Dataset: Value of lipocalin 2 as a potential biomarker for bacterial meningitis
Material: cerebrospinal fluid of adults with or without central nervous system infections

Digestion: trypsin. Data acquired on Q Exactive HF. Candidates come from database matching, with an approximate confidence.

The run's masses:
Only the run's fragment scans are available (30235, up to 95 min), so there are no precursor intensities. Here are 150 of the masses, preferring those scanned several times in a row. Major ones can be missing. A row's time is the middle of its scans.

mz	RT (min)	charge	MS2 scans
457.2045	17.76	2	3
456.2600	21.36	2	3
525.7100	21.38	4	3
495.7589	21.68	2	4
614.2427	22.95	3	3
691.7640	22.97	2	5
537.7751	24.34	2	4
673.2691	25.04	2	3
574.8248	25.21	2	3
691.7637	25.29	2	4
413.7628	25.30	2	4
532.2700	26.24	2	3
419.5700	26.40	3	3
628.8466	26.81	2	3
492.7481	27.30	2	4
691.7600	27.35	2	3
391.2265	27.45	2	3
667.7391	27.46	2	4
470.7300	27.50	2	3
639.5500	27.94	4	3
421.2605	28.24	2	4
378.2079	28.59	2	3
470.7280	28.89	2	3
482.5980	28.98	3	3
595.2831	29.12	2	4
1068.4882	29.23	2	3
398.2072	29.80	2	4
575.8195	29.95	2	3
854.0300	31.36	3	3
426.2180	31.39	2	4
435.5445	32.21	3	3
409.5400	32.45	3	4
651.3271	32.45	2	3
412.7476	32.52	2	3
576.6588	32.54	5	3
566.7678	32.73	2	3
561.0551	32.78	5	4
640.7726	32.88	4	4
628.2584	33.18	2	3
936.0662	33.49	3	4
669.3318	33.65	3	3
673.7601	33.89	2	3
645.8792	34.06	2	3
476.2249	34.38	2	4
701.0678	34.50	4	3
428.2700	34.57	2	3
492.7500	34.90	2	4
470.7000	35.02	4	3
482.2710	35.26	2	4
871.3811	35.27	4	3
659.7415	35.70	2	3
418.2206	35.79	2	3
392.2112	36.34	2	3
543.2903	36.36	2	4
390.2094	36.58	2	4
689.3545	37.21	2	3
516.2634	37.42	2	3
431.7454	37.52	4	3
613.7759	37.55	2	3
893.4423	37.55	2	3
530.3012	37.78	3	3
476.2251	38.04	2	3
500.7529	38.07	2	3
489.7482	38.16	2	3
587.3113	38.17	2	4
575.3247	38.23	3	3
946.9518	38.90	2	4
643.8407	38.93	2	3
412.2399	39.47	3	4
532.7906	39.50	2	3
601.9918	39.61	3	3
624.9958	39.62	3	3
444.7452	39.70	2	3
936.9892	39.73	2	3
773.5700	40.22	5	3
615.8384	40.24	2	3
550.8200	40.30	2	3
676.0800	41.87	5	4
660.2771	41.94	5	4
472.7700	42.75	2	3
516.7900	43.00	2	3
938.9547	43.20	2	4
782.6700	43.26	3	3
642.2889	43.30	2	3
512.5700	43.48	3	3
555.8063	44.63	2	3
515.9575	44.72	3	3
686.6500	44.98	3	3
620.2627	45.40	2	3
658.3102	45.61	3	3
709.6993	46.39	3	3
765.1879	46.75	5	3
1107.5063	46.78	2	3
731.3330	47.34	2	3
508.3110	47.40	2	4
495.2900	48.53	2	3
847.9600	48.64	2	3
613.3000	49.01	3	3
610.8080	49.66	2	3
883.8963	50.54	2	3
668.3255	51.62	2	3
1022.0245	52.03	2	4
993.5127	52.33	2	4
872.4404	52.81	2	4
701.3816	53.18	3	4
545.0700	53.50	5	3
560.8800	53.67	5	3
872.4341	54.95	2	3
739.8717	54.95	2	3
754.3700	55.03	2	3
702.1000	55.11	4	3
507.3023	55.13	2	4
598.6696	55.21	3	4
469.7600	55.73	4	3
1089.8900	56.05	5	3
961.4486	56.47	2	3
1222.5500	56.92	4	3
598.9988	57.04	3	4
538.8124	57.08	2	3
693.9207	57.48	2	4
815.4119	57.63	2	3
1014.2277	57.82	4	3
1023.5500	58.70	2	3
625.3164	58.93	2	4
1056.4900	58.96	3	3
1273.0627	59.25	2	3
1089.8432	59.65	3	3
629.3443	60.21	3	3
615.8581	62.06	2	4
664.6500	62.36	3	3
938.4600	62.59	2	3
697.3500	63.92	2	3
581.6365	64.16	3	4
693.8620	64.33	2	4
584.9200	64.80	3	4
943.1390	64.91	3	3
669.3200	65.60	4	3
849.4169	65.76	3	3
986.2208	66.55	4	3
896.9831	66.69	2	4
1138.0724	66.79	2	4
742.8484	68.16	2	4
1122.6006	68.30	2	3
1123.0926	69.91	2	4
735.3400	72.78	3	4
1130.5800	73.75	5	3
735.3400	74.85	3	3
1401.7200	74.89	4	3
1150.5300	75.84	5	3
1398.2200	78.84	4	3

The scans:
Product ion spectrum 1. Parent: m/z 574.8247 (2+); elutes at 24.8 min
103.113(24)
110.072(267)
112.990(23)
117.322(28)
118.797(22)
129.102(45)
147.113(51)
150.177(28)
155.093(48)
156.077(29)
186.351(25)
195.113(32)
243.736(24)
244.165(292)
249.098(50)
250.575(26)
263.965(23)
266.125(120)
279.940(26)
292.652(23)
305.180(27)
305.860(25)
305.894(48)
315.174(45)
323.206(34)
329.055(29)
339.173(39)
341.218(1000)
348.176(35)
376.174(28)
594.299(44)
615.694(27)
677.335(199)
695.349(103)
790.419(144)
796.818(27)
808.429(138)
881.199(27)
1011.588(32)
Hits: {"HQQTVTIPPK": "99%"}
Protein: Complement C3 (C3, P01024)
Peak assignments: 147.113 (y1) | 244.165 (y2) | 341.218 (y3) | 1011.588 (y9) | 266.125 (b2) | 594.299 (b5) | 695.349 (b6) | 348.176 (b6^2+) | 808.429 (b7) | 129.102 (y1-H2O) | 323.206 (y3-H2O) | 249.098 (b2-NH3) | 376.174 (b3-H2O) | 677.335 (b6-H2O) | 339.173 (b6-H2O^2+) | 790.419 (b7-H2O) | 195.113 (internal-PP) | 110.072 (H immonium)

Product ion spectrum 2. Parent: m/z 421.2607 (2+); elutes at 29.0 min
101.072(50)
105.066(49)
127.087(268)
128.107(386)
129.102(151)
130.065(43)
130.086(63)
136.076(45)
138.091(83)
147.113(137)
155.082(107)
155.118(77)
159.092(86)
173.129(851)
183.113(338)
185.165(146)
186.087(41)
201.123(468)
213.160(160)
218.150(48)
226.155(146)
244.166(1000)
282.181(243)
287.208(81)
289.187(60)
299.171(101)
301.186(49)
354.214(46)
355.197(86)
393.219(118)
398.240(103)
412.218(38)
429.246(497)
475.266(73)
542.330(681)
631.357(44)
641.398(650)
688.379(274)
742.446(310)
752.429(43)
Hits: {"VTVLGQPK": "99%"}
Protein: Immunoglobulin lambda-1 light chain (P0DOX8) (or a close relative)
Peak assignments: 147.113 (y1) | 244.166 (y2) | 429.246 (y4) | 542.330 (y5) | 641.398 (y6) | 742.446 (y7) | 201.123 (b2) | 129.102 (y1-H2O) | 130.086 (y1-NH3) | 226.155 (y2-H2O) | 354.214 (y3-H2O) | 355.197 (y3-NH3) | 412.218 (y4-NH3) | 183.113 (b2-H2O) | 282.181 (b3-H2O) | 173.129 (a2) | 185.165 (internal-VL-CO) | 186.087 (internal-GQ) | 213.160 (internal-VL) | 299.171 (internal-LGQ) | 398.240 (internal-VLGQ) | 101.072 (Q immonium)
Likely co-fragmented peptide: GPGGVWAAK, 2+, precursor 421.73. Ions: 155.082 (b2) | 218.150 (y2) | 289.187 (y3) | 475.266 (y4) | 631.357 (y6) | 688.379 (y7)

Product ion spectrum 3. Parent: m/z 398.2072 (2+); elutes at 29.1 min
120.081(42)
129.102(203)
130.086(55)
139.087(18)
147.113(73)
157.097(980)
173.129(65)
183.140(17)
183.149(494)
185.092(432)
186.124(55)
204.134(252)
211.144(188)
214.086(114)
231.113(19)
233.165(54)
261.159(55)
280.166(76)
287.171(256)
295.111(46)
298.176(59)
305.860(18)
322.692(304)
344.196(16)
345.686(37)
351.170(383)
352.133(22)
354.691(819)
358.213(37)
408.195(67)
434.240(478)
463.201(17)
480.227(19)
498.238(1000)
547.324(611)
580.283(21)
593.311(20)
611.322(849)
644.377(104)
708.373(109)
Hits: {"SPLFM[+15.9949]GK": "99%"}
Protein: Alpha-1-antitrypsin (SERPINA1, P01009)
Peak assignments: 147.113 (y1) | 204.134 (y2) | 351.170 (y3) | 498.238 (y4) | 611.322 (y5) | 708.373 (y6) | 354.691 (y6^2+) | 185.092 (b2) | 298.176 (b3) | 129.102 (y1-H2O) | 130.086 (y1-NH3) | 186.124 (y2-H2O) | 287.171 (y3-CH4SO) | 434.240 (y4-CH4SO) | 480.227 (y4-H2O) | 547.324 (y5-CH4SO) | 644.377 (y6-CH4SO) | 322.692 (y6-CH4SO^2+) | 280.166 (b3-H2O) | 157.097 (a2) | 183.149 (internal-PL-CO) | 211.144 (internal-PL) | 233.165 (internal-LF-CO) | 261.159 (internal-LF) | 295.111 (internal-FM[+15.9949]) | 352.133 (internal-FM[+15.9949]G) | 358.213 (internal-PLF) | 408.195 (internal-LFM[+15.9949]) | 120.081 (F immonium)

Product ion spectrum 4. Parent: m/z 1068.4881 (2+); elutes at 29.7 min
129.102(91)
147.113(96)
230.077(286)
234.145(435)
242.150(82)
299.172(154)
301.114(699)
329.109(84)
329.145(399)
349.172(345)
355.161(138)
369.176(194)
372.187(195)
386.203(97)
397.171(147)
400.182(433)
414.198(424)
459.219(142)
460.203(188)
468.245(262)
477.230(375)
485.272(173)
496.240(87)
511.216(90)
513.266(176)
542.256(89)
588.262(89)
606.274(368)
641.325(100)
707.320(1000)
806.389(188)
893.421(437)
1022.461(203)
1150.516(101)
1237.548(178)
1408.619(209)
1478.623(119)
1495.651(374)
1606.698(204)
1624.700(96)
Hits: {"VDNALQSGNSQESVTEQDSK": "99%"}
Protein: Immunoglobulin kappa light chain (P0DOX7) (or a close relative)
Peak assignments: 147.113 (y1) | 234.145 (y2) | 349.172 (y3) | 477.230 (y4) | 606.274 (y5) | 707.320 (y6) | 806.389 (y7) | 893.421 (y8) | 1022.461 (y9) | 1150.516 (y10) | 1237.548 (y11) | 1408.619 (y13) | 1495.651 (y14) | 329.145 (b3) | 400.182 (b4) | 513.266 (b5) | 641.325 (b6) | 129.102 (y1-H2O) | 459.219 (y4-H2O) | 460.203 (y4-NH3) | 588.262 (y5-H2O) | 1478.623 (y14-NH3) | 496.240 (b5-NH3) | 372.187 (a4) | 485.272 (a5) | 230.077 (internal-DN) | 242.150 (internal-LQ) | 299.172 (internal-NAL) | 301.114 (internal-DNA) | 386.203 (internal-LQSG) | 414.198 (internal-DNAL)

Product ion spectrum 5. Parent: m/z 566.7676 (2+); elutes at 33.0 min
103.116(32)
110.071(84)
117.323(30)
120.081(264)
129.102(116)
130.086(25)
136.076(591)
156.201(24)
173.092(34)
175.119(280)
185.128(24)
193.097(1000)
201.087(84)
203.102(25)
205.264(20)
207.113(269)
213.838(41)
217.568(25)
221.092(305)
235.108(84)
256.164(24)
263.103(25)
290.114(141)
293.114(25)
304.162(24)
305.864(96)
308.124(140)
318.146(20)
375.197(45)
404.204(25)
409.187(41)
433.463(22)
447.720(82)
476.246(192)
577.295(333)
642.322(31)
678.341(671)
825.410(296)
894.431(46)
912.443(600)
Hits: {"GYSFTTTAER": "99%"}
Protein: Actin, cytoplasmic 2 (ACTG1, P63261) (or a close relative)
Peak assignments: 175.119 (y1) | 304.162 (y2) | 375.197 (y3) | 476.246 (y4) | 577.295 (y5) | 678.341 (y6) | 825.410 (y7) | 912.443 (y8) | 221.092 (b2) | 308.124 (b3) | 404.204 (y7-H2O^2+) | 894.431 (y8-H2O) | 447.720 (y8-H2O^2+) | 290.114 (b3-H2O) | 193.097 (a2) | 173.092 (internal-TA) | 201.087 (internal-AE) | 203.102 (internal-TT) | 207.113 (internal-SF-CO) | 235.108 (internal-SF) | 120.081 (F immonium) | 136.076 (Y immonium)

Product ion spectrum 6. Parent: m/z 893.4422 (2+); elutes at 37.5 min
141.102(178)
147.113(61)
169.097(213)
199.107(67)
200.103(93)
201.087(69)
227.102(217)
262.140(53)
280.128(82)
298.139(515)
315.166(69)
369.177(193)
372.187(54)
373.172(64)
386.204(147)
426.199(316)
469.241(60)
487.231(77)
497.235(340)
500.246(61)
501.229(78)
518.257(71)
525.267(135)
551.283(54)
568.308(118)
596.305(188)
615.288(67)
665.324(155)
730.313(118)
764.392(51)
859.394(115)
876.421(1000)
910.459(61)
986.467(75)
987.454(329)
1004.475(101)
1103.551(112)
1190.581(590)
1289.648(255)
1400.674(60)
Hits: {"APEAQVSVQPNFQQDK": "99%"}
Protein: Prostaglandin-H2 D-isomerase (PTGDS, P41222)
Peak assignments: 147.113 (y1) | 262.140 (y2) | 518.257 (y4) | 665.324 (y5) | 876.421 (y7) | 1004.475 (y8) | 1103.551 (y9) | 1190.581 (y10) | 1289.648 (y11) | 169.097 (b2) | 298.139 (b3) | 369.177 (b4) | 497.235 (b5) | 596.305 (b6) | 910.459 (b9) | 372.187 (y3-H2O) | 373.172 (y3-NH3) | 500.246 (y4-H2O) | 501.229 (y4-NH3) | 859.394 (y7-NH3) | 986.467 (y8-H2O) | 987.454 (y8-NH3) | 1400.674 (y12-NH3) | 280.128 (b3-H2O) | 764.392 (b8-H2O) | 141.102 (a2) | 469.241 (a5) | 568.308 (a6) | 199.107 (internal-PE-CO) | 200.103 (internal-AQ) | 201.087 (internal-EA) | 227.102 (internal-PE) | 315.166 (internal-QVS) | 386.204 (internal-AQVS) | 426.199 (internal-PEAQ) | 487.231 (internal-QPNF) | 525.267 (internal-PEAQV) | 615.288 (internal-PNFQQ) | 730.313 (internal-PNFQQD)

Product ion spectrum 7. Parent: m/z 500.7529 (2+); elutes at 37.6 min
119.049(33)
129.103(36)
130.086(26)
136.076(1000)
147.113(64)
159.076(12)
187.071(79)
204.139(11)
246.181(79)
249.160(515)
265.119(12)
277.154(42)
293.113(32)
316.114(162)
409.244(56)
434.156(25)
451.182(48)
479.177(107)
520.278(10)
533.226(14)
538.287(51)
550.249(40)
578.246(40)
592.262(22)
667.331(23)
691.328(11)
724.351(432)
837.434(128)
Hits: {"YLGEEYVK": "99%"}
Protein: Serotransferrin (TF, P02787)
Peak assignments: 147.113 (y1) | 246.181 (y2) | 409.244 (y3) | 538.287 (y4) | 667.331 (y5) | 724.351 (y6) | 837.434 (y7) | 277.154 (b2) | 592.262 (b5) | 129.103 (y1-H2O) | 130.086 (y1-NH3) | 520.278 (y4-H2O) | 249.160 (a2) | 159.076 (internal-GE-CO) | 187.071 (internal-GE) | 265.119 (internal-EY-CO) | 293.113 (internal-EY) | 316.114 (internal-GEE) | 479.177 (internal-GEEY) | 136.076 (Y immonium)

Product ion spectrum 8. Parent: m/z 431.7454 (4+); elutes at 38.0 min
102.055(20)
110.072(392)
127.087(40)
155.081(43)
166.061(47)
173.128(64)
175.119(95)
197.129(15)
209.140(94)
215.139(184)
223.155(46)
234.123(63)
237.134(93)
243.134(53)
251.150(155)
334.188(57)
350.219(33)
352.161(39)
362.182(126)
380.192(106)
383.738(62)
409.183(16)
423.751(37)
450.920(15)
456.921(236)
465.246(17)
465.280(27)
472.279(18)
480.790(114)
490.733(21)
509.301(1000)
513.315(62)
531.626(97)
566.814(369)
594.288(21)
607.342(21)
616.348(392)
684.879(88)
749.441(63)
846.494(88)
Hits: {"LELHVDGPPPRPQLR": "99%"}
Protein: Alpha-1B-glycoprotein (A1BG, P04217)
Peak assignments: 175.119 (y1) | 513.315 (y4) | 383.738 (y6^2+) | 480.790 (y8^2+) | 509.301 (y9^2+) | 566.814 (y10^2+) | 616.348 (y11^2+) | 684.879 (y12^2+) | 456.921 (y12^3+) | 243.134 (b2) | 749.441 (y6-NH3) | 846.494 (y7-NH3) | 423.751 (y7-NH3^2+) | 472.279 (y8-NH3^2+) | 607.342 (y11-H2O^2+) | 215.139 (a2) | 127.087 (internal-GP-CO) | 155.081 (internal-GP) | 209.140 (internal-HV-CO) | 223.155 (internal-LH-CO) | 237.134 (internal-HV) | 251.150 (internal-LH) | 350.219 (internal-LHV) | 352.161 (internal-HVD) | 362.182 (internal-ELH-H2O) | 380.192 (internal-ELH) | 409.183 (internal-HVDG) | 465.246 (internal-LHVD) | 102.055 (E immonium) | 110.072 (H immonium)

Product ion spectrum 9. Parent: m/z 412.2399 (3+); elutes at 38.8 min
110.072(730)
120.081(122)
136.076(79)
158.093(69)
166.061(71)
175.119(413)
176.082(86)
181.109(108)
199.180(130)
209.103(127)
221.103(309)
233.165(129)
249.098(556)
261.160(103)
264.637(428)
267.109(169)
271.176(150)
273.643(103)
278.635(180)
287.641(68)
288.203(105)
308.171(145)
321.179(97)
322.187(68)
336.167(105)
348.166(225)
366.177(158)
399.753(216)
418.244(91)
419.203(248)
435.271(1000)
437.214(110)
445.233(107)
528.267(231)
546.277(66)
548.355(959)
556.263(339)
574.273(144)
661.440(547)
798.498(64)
Hits: {"EHVAHLLFLR": "99%"}
Protein: Alpha-1-acid glycoprotein 2 (ORM2, P19652)
Peak assignments: 175.119 (y1) | 288.203 (y2) | 435.271 (y3) | 548.355 (y4) | 661.440 (y5) | 798.498 (y6) | 399.753 (y6^2+) | 267.109 (b2) | 366.177 (b3) | 437.214 (b4) | 574.273 (b5) | 287.641 (b5^2+) | 158.093 (y1-NH3) | 271.176 (y2-NH3) | 418.244 (y3-NH3) | 249.098 (b2-H2O) | 348.166 (b3-H2O) | 419.203 (b4-H2O) | 556.263 (b5-H2O) | 278.635 (b5-H2O^2+) | 546.277 (a5) | 181.109 (internal-AH-CO) | 209.103 (internal-AH) | 233.165 (internal-LF-CO) | 261.160 (internal-LF) | 308.171 (internal-HVA) | 322.187 (internal-AHL) | 445.233 (internal-HVAH) | 110.072 (H immonium) | 120.081 (F immonium)

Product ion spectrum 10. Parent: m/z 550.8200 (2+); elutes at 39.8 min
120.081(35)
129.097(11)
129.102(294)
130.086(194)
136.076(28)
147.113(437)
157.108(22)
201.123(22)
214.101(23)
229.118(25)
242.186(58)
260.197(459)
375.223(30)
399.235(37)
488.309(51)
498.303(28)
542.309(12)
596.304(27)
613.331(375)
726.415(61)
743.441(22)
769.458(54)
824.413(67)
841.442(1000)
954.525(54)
Hits: {"RLEVDIDIK": "99%"}
Protein: Fibrinogen alpha chain (FGA, P02671)
Peak assignments: 147.113 (y1) | 260.197 (y2) | 375.223 (y3) | 488.309 (y4) | 399.235 (b3) | 498.303 (b4) | 613.331 (b5) | 726.415 (b6) | 841.442 (b7) | 954.525 (b8) | 129.102 (y1-H2O) | 130.086 (y1-NH3) | 242.186 (y2-H2O) | 596.304 (b5-NH3) | 824.413 (b7-NH3) | 542.309 (precursor-NH3^2+) | 201.123 (internal-EV-CO) | 229.118 (internal-EV)

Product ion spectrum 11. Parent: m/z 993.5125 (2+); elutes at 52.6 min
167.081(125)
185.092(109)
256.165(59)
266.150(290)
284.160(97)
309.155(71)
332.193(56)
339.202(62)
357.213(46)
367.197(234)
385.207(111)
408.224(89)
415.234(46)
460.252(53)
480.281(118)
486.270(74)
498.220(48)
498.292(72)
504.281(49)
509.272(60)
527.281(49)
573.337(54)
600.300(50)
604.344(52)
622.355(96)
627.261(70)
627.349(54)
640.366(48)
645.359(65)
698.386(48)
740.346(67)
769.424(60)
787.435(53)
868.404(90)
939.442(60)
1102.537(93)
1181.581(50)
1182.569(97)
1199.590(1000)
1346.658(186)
Hits: {"AAPSVTLFPPSSEELQANK": "90%"}
Protein: Immunoglobulin lambda constant 2 (IGLC2, P0DOY2) (or a close relative)
Peak assignments: 332.193 (y3) | 460.252 (y4) | 573.337 (y5) | 1102.537 (y10) | 1199.590 (y11) | 600.300 (y11^2+) | 1346.658 (y12) | 527.281 (b6) | 640.366 (b7) | 787.435 (b8) | 1181.581 (y11-H2O) | 1182.569 (y11-NH3) | 309.155 (b4-H2O) | 408.224 (b5-H2O) | 509.272 (b6-H2O) | 622.355 (b7-H2O) | 769.424 (b8-H2O) | 167.081 (internal-PS-H2O) | 185.092 (internal-PS) | 266.150 (internal-PSV-H2O) | 284.160 (internal-PSV) | 385.207 (internal-PSVT) | 498.220 (internal-PPSSE) | 498.292 (internal-PSVTL) | 627.261 (internal-PPSSEE) | 645.359 (internal-PSVTLF)

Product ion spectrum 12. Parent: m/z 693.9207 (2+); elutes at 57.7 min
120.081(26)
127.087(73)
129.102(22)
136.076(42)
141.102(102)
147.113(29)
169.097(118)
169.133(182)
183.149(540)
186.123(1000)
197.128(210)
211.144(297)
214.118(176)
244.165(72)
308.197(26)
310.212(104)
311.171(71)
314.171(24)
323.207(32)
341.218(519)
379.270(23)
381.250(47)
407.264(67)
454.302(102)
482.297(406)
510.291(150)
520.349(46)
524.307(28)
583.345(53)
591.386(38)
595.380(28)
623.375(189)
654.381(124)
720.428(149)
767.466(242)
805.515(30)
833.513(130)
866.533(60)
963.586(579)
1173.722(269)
Hits: {"NVPLPVIAELPPK": "99%"}
Protein: Immunoglobulin heavy constant mu (IGHM, P01871) (or a close relative)
Peak assignments: 147.113 (y1) | 244.165 (y2) | 341.218 (y3) | 454.302 (y4) | 583.345 (y5) | 654.381 (y6) | 767.466 (y7) | 866.533 (y8) | 963.586 (y9) | 482.297 (y9^2+) | 1173.722 (y11) | 214.118 (b2) | 311.171 (b3) | 129.102 (y1-H2O) | 323.207 (y3-H2O) | 186.123 (a2) | 169.133 (internal-VP-CO) | 183.149 (internal-PL-CO) | 197.128 (internal-VP) | 211.144 (internal-PL) | 308.197 (internal-PLP) | 310.212 (internal-VPL) | 314.171 (internal-IAE) | 381.250 (internal-PVIA) | 407.264 (internal-VPLP) | 510.291 (internal-PVIAE) | 520.349 (internal-PLPVI) | 591.386 (internal-PLPVIA) | 623.375 (internal-PVIAEL)

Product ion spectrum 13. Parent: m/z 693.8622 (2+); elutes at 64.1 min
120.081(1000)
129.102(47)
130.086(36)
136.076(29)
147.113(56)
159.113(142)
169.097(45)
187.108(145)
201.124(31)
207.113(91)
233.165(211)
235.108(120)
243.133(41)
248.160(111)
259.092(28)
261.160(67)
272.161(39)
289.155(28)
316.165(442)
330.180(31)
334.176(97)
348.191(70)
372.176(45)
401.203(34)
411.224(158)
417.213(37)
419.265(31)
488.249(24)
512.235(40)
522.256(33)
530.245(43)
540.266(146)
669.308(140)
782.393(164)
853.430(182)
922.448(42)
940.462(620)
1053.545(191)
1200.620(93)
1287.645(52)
Hits: {"VSFLSALEEYTK": "99%"}
Protein: Apolipoprotein A-I (APOA1, P02647)
Peak assignments: 147.113 (y1) | 248.160 (y2) | 411.224 (y3) | 540.266 (y4) | 669.308 (y5) | 782.393 (y6) | 853.430 (y7) | 940.462 (y8) | 1053.545 (y9) | 1200.620 (y10) | 1287.645 (y11) | 187.108 (b2) | 334.176 (b3) | 129.102 (y1-H2O) | 130.086 (y1-NH3) | 522.256 (y4-H2O) | 922.448 (y8-H2O) | 169.097 (b2-H2O) | 316.165 (b3-H2O) | 159.113 (a2) | 201.124 (internal-LS) | 207.113 (internal-SF-CO) | 233.165 (internal-FL-CO) | 235.108 (internal-SF) | 243.133 (internal-LE) | 259.092 (internal-EE) | 261.160 (internal-FL) | 272.161 (internal-LSA) | 330.180 (internal-SFL-H2O) | 348.191 (internal-SFL) | 372.176 (internal-LEE) | 401.203 (internal-SALE) | 120.081 (F immonium) | 136.076 (Y immonium)

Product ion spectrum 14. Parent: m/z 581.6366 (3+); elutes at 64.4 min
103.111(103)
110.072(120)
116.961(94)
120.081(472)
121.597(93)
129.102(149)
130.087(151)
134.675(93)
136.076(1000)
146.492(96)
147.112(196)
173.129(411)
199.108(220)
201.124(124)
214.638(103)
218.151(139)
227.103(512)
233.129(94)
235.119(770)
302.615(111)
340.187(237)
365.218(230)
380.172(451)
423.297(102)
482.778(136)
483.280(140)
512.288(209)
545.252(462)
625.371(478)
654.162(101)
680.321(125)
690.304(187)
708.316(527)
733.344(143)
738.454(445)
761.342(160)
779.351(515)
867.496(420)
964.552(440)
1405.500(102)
Hits: {"HPYFYAPELLFFAK": "99%"}
Protein: Albumin (ALB, P02768)
Peak assignments: 147.112 (y1) | 218.151 (y2) | 365.218 (y3) | 512.288 (y4) | 625.371 (y5) | 738.454 (y6) | 867.496 (y7) | 964.552 (y8) | 482.778 (y8^2+) | 235.119 (b2) | 545.252 (b4) | 708.316 (b5) | 779.351 (b6) | 129.102 (y1-H2O) | 130.087 (y1-NH3) | 201.124 (y2-NH3) | 380.172 (b3-H2O) | 690.304 (b5-H2O) | 761.342 (b6-H2O) | 680.321 (a5) | 199.108 (internal-PE-CO) | 227.103 (internal-PE) | 340.187 (internal-PEL) | 110.072 (H immonium) | 120.081 (F immonium) | 136.076 (Y immonium) | 483.280 (y8^2+ isotope)

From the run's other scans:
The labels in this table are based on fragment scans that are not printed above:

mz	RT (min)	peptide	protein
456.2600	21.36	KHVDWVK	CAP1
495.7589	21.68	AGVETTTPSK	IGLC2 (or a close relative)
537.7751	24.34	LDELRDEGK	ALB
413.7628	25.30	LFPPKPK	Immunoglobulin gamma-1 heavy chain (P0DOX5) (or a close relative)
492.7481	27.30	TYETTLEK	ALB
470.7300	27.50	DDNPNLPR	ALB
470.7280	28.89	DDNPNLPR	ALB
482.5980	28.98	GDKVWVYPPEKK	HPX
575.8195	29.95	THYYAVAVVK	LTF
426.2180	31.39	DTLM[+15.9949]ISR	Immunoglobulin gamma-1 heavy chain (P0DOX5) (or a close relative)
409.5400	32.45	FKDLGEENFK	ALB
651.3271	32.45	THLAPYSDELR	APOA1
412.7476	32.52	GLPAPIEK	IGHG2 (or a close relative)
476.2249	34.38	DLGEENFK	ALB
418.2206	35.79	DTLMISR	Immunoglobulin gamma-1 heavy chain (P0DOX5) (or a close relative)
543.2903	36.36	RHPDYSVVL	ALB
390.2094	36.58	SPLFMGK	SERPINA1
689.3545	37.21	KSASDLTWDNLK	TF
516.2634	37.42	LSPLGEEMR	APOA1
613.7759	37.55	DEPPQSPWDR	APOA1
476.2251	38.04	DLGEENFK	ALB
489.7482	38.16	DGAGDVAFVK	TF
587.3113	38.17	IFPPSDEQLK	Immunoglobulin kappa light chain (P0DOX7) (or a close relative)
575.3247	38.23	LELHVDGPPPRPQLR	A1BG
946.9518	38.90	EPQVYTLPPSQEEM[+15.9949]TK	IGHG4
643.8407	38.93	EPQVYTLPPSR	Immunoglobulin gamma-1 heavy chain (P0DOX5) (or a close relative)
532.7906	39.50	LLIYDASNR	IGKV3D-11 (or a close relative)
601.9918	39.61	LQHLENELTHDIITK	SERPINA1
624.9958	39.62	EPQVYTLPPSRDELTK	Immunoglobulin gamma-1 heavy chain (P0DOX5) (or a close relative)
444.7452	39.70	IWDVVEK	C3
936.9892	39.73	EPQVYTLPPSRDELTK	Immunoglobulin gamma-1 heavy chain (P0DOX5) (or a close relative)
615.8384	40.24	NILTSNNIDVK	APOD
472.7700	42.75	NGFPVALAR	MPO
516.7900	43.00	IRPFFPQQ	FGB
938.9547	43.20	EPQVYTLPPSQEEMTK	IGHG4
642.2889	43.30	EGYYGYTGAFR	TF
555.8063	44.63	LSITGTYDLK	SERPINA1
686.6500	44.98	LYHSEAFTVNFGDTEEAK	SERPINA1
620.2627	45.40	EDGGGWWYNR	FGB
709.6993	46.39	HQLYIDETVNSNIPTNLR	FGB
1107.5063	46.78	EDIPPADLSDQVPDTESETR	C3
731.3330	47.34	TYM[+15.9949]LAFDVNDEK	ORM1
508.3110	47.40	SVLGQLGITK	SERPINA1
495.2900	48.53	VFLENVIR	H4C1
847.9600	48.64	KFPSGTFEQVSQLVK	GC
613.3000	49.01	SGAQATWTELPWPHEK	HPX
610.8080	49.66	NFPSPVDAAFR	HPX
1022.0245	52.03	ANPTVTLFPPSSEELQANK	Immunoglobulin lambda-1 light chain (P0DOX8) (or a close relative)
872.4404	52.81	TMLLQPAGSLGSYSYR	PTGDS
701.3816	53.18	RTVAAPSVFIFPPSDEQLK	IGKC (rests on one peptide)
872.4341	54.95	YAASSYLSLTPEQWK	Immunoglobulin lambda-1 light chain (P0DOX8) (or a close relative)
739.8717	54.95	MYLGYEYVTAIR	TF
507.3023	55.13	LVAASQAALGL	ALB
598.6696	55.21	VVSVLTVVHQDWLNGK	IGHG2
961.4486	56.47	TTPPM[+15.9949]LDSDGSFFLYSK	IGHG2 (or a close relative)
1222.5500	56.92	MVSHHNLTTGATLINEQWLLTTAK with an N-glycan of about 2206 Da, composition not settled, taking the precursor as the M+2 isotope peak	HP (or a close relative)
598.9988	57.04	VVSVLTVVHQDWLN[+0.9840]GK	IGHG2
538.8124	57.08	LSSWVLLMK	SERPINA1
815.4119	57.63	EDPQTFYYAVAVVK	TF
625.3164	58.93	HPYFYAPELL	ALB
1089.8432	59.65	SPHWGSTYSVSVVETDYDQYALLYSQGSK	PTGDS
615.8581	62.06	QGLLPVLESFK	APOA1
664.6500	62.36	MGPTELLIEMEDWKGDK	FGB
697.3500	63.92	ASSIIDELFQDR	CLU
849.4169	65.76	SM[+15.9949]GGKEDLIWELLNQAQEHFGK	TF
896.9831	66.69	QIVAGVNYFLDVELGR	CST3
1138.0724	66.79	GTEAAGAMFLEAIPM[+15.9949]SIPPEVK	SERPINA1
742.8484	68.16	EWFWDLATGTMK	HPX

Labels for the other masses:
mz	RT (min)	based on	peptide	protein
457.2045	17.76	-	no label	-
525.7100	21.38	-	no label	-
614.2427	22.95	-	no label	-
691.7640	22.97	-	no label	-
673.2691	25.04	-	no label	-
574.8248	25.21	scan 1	HQQTVTIPPK	C3
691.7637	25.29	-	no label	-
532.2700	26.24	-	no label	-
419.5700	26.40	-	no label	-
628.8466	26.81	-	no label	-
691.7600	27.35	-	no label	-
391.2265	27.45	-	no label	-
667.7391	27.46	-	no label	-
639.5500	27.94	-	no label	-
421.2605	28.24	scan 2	VTVLGQPK	Immunoglobulin lambda-1 light chain (P0DOX8) (or a close relative)
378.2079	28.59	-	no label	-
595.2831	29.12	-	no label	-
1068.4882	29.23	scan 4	VDNALQSGNSQESVTEQDSK	Immunoglobulin kappa light chain (P0DOX7) (or a close relative)
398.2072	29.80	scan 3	SPLFM[+15.9949]GK	SERPINA1
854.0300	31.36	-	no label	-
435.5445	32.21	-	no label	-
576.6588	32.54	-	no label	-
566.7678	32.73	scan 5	GYSFTTTAER	ACTG1 (or a close relative)
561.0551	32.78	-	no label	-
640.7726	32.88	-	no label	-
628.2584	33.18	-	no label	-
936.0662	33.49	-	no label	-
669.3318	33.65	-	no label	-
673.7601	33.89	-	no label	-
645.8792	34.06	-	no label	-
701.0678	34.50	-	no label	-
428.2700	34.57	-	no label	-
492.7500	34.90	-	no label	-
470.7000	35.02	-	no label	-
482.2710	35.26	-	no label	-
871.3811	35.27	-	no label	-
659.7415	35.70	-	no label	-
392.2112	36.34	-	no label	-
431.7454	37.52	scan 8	LELHVDGPPPRPQLR	A1BG
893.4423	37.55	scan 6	APEAQVSVQPNFQQDK	PTGDS
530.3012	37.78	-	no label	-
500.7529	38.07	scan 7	YLGEEYVK	TF
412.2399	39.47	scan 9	EHVAHLLFLR	ORM2
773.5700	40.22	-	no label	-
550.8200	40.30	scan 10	RLEVDIDIK	FGA
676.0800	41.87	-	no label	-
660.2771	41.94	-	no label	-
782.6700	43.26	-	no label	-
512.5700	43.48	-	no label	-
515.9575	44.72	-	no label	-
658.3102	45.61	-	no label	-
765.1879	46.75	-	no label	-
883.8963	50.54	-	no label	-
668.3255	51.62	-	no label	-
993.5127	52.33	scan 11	AAPSVTLFPPSSEELQANK	IGLC2 (or a close relative)
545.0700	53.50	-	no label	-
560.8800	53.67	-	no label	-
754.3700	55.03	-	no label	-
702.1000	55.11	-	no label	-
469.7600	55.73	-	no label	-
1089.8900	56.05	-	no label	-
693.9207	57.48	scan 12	NVPLPVIAELPPK	IGHM (or a close relative)
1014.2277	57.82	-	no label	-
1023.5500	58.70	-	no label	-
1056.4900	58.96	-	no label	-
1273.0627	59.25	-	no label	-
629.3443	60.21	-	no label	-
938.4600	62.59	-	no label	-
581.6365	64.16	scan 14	HPYFYAPELLFFAK	ALB
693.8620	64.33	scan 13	VSFLSALEEYTK	APOA1
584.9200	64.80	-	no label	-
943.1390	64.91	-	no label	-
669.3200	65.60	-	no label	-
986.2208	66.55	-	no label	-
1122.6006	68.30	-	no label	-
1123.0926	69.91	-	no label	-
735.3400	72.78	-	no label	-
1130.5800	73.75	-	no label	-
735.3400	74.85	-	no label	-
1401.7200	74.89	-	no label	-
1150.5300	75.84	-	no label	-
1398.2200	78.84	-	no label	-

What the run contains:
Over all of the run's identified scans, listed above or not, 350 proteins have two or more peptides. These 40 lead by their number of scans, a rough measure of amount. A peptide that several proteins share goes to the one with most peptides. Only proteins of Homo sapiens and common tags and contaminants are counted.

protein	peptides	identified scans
Albumin (ALB, P02768)	86	680
Complement C3 (C3, P01024)	92	125
Alpha-1-antitrypsin (SERPINA1, P01009)	45	107
Immunoglobulin gamma-1 heavy chain (P0DOX5)	32	93
Fibrinogen alpha chain (FGA, P02671)	59	88
Serotransferrin (TF, P02787)	37	83
Complement C4-B (C4B, P0C0L5)	62	78
Apolipoprotein A-I (APOA1, P02647)	31	70
Ceruloplasmin (CP, P00450)	55	67
Immunoglobulin kappa light chain (P0DOX7)	17	67
Alpha-2-macroglobulin (A2M, P01023)	49	65
Alpha-1-antichymotrypsin (SERPINA3, P01011)	34	53
Actin, cytoplasmic 2 (ACTG1, P63261) (or a close relative)	37	50
Fibrinogen beta chain (FGB, P02675)	24	46
Hemopexin (HPX, P02790)	20	46
Trypsin (P00761, Sus scrofa), a common contaminant	12	42
Fibronectin (FN1, P02751)	37	40
Clusterin (CLU, P10909)	16	38
Alpha-1-acid glycoprotein 1 (ORM1, P02763)	15	38
Fibrinogen gamma chain (FGG, P02679)	28	37
Haptoglobin (HP, P00738)	22	37
Complement factor B (CFB, P00751)	27	31
Immunoglobulin heavy constant gamma 2 (IGHG2, P01859)	10	31
Gelsolin (GSN, P06396)	26	29
Apolipoprotein E (APOE, P02649)	21	27
Osteopontin (SPP1, P10451)	20	27
Cystatin-C (CST3, P01034)	12	27
Vitamin D-binding protein (GC, P02774)	16	25
Histone H4 (H4C1, P62805)	13	25
Prostaglandin-H2 D-isomerase (PTGDS, P41222)	12	25
Myeloperoxidase (MPO, P05164)	22	24
Chitinase-3-like protein 1 (CHI3L1, P36222)	21	24
Apolipoprotein A-IV (APOA4, P06727)	21	23
Vimentin (VIM, P08670)	21	23
Plastin-2 (LCP1, P13796)	20	23
Inter-alpha-trypsin inhibitor heavy chain H4 (ITIH4, Q14624)	19	21
Myosin-9 (MYH9, P35579)	20	20
Immunoglobulin heavy constant mu (IGHM, P01871)	14	20
Alpha-1B-glycoprotein (A1BG, P04217)	10	20
Transketolase (TKT, P29401)	18	19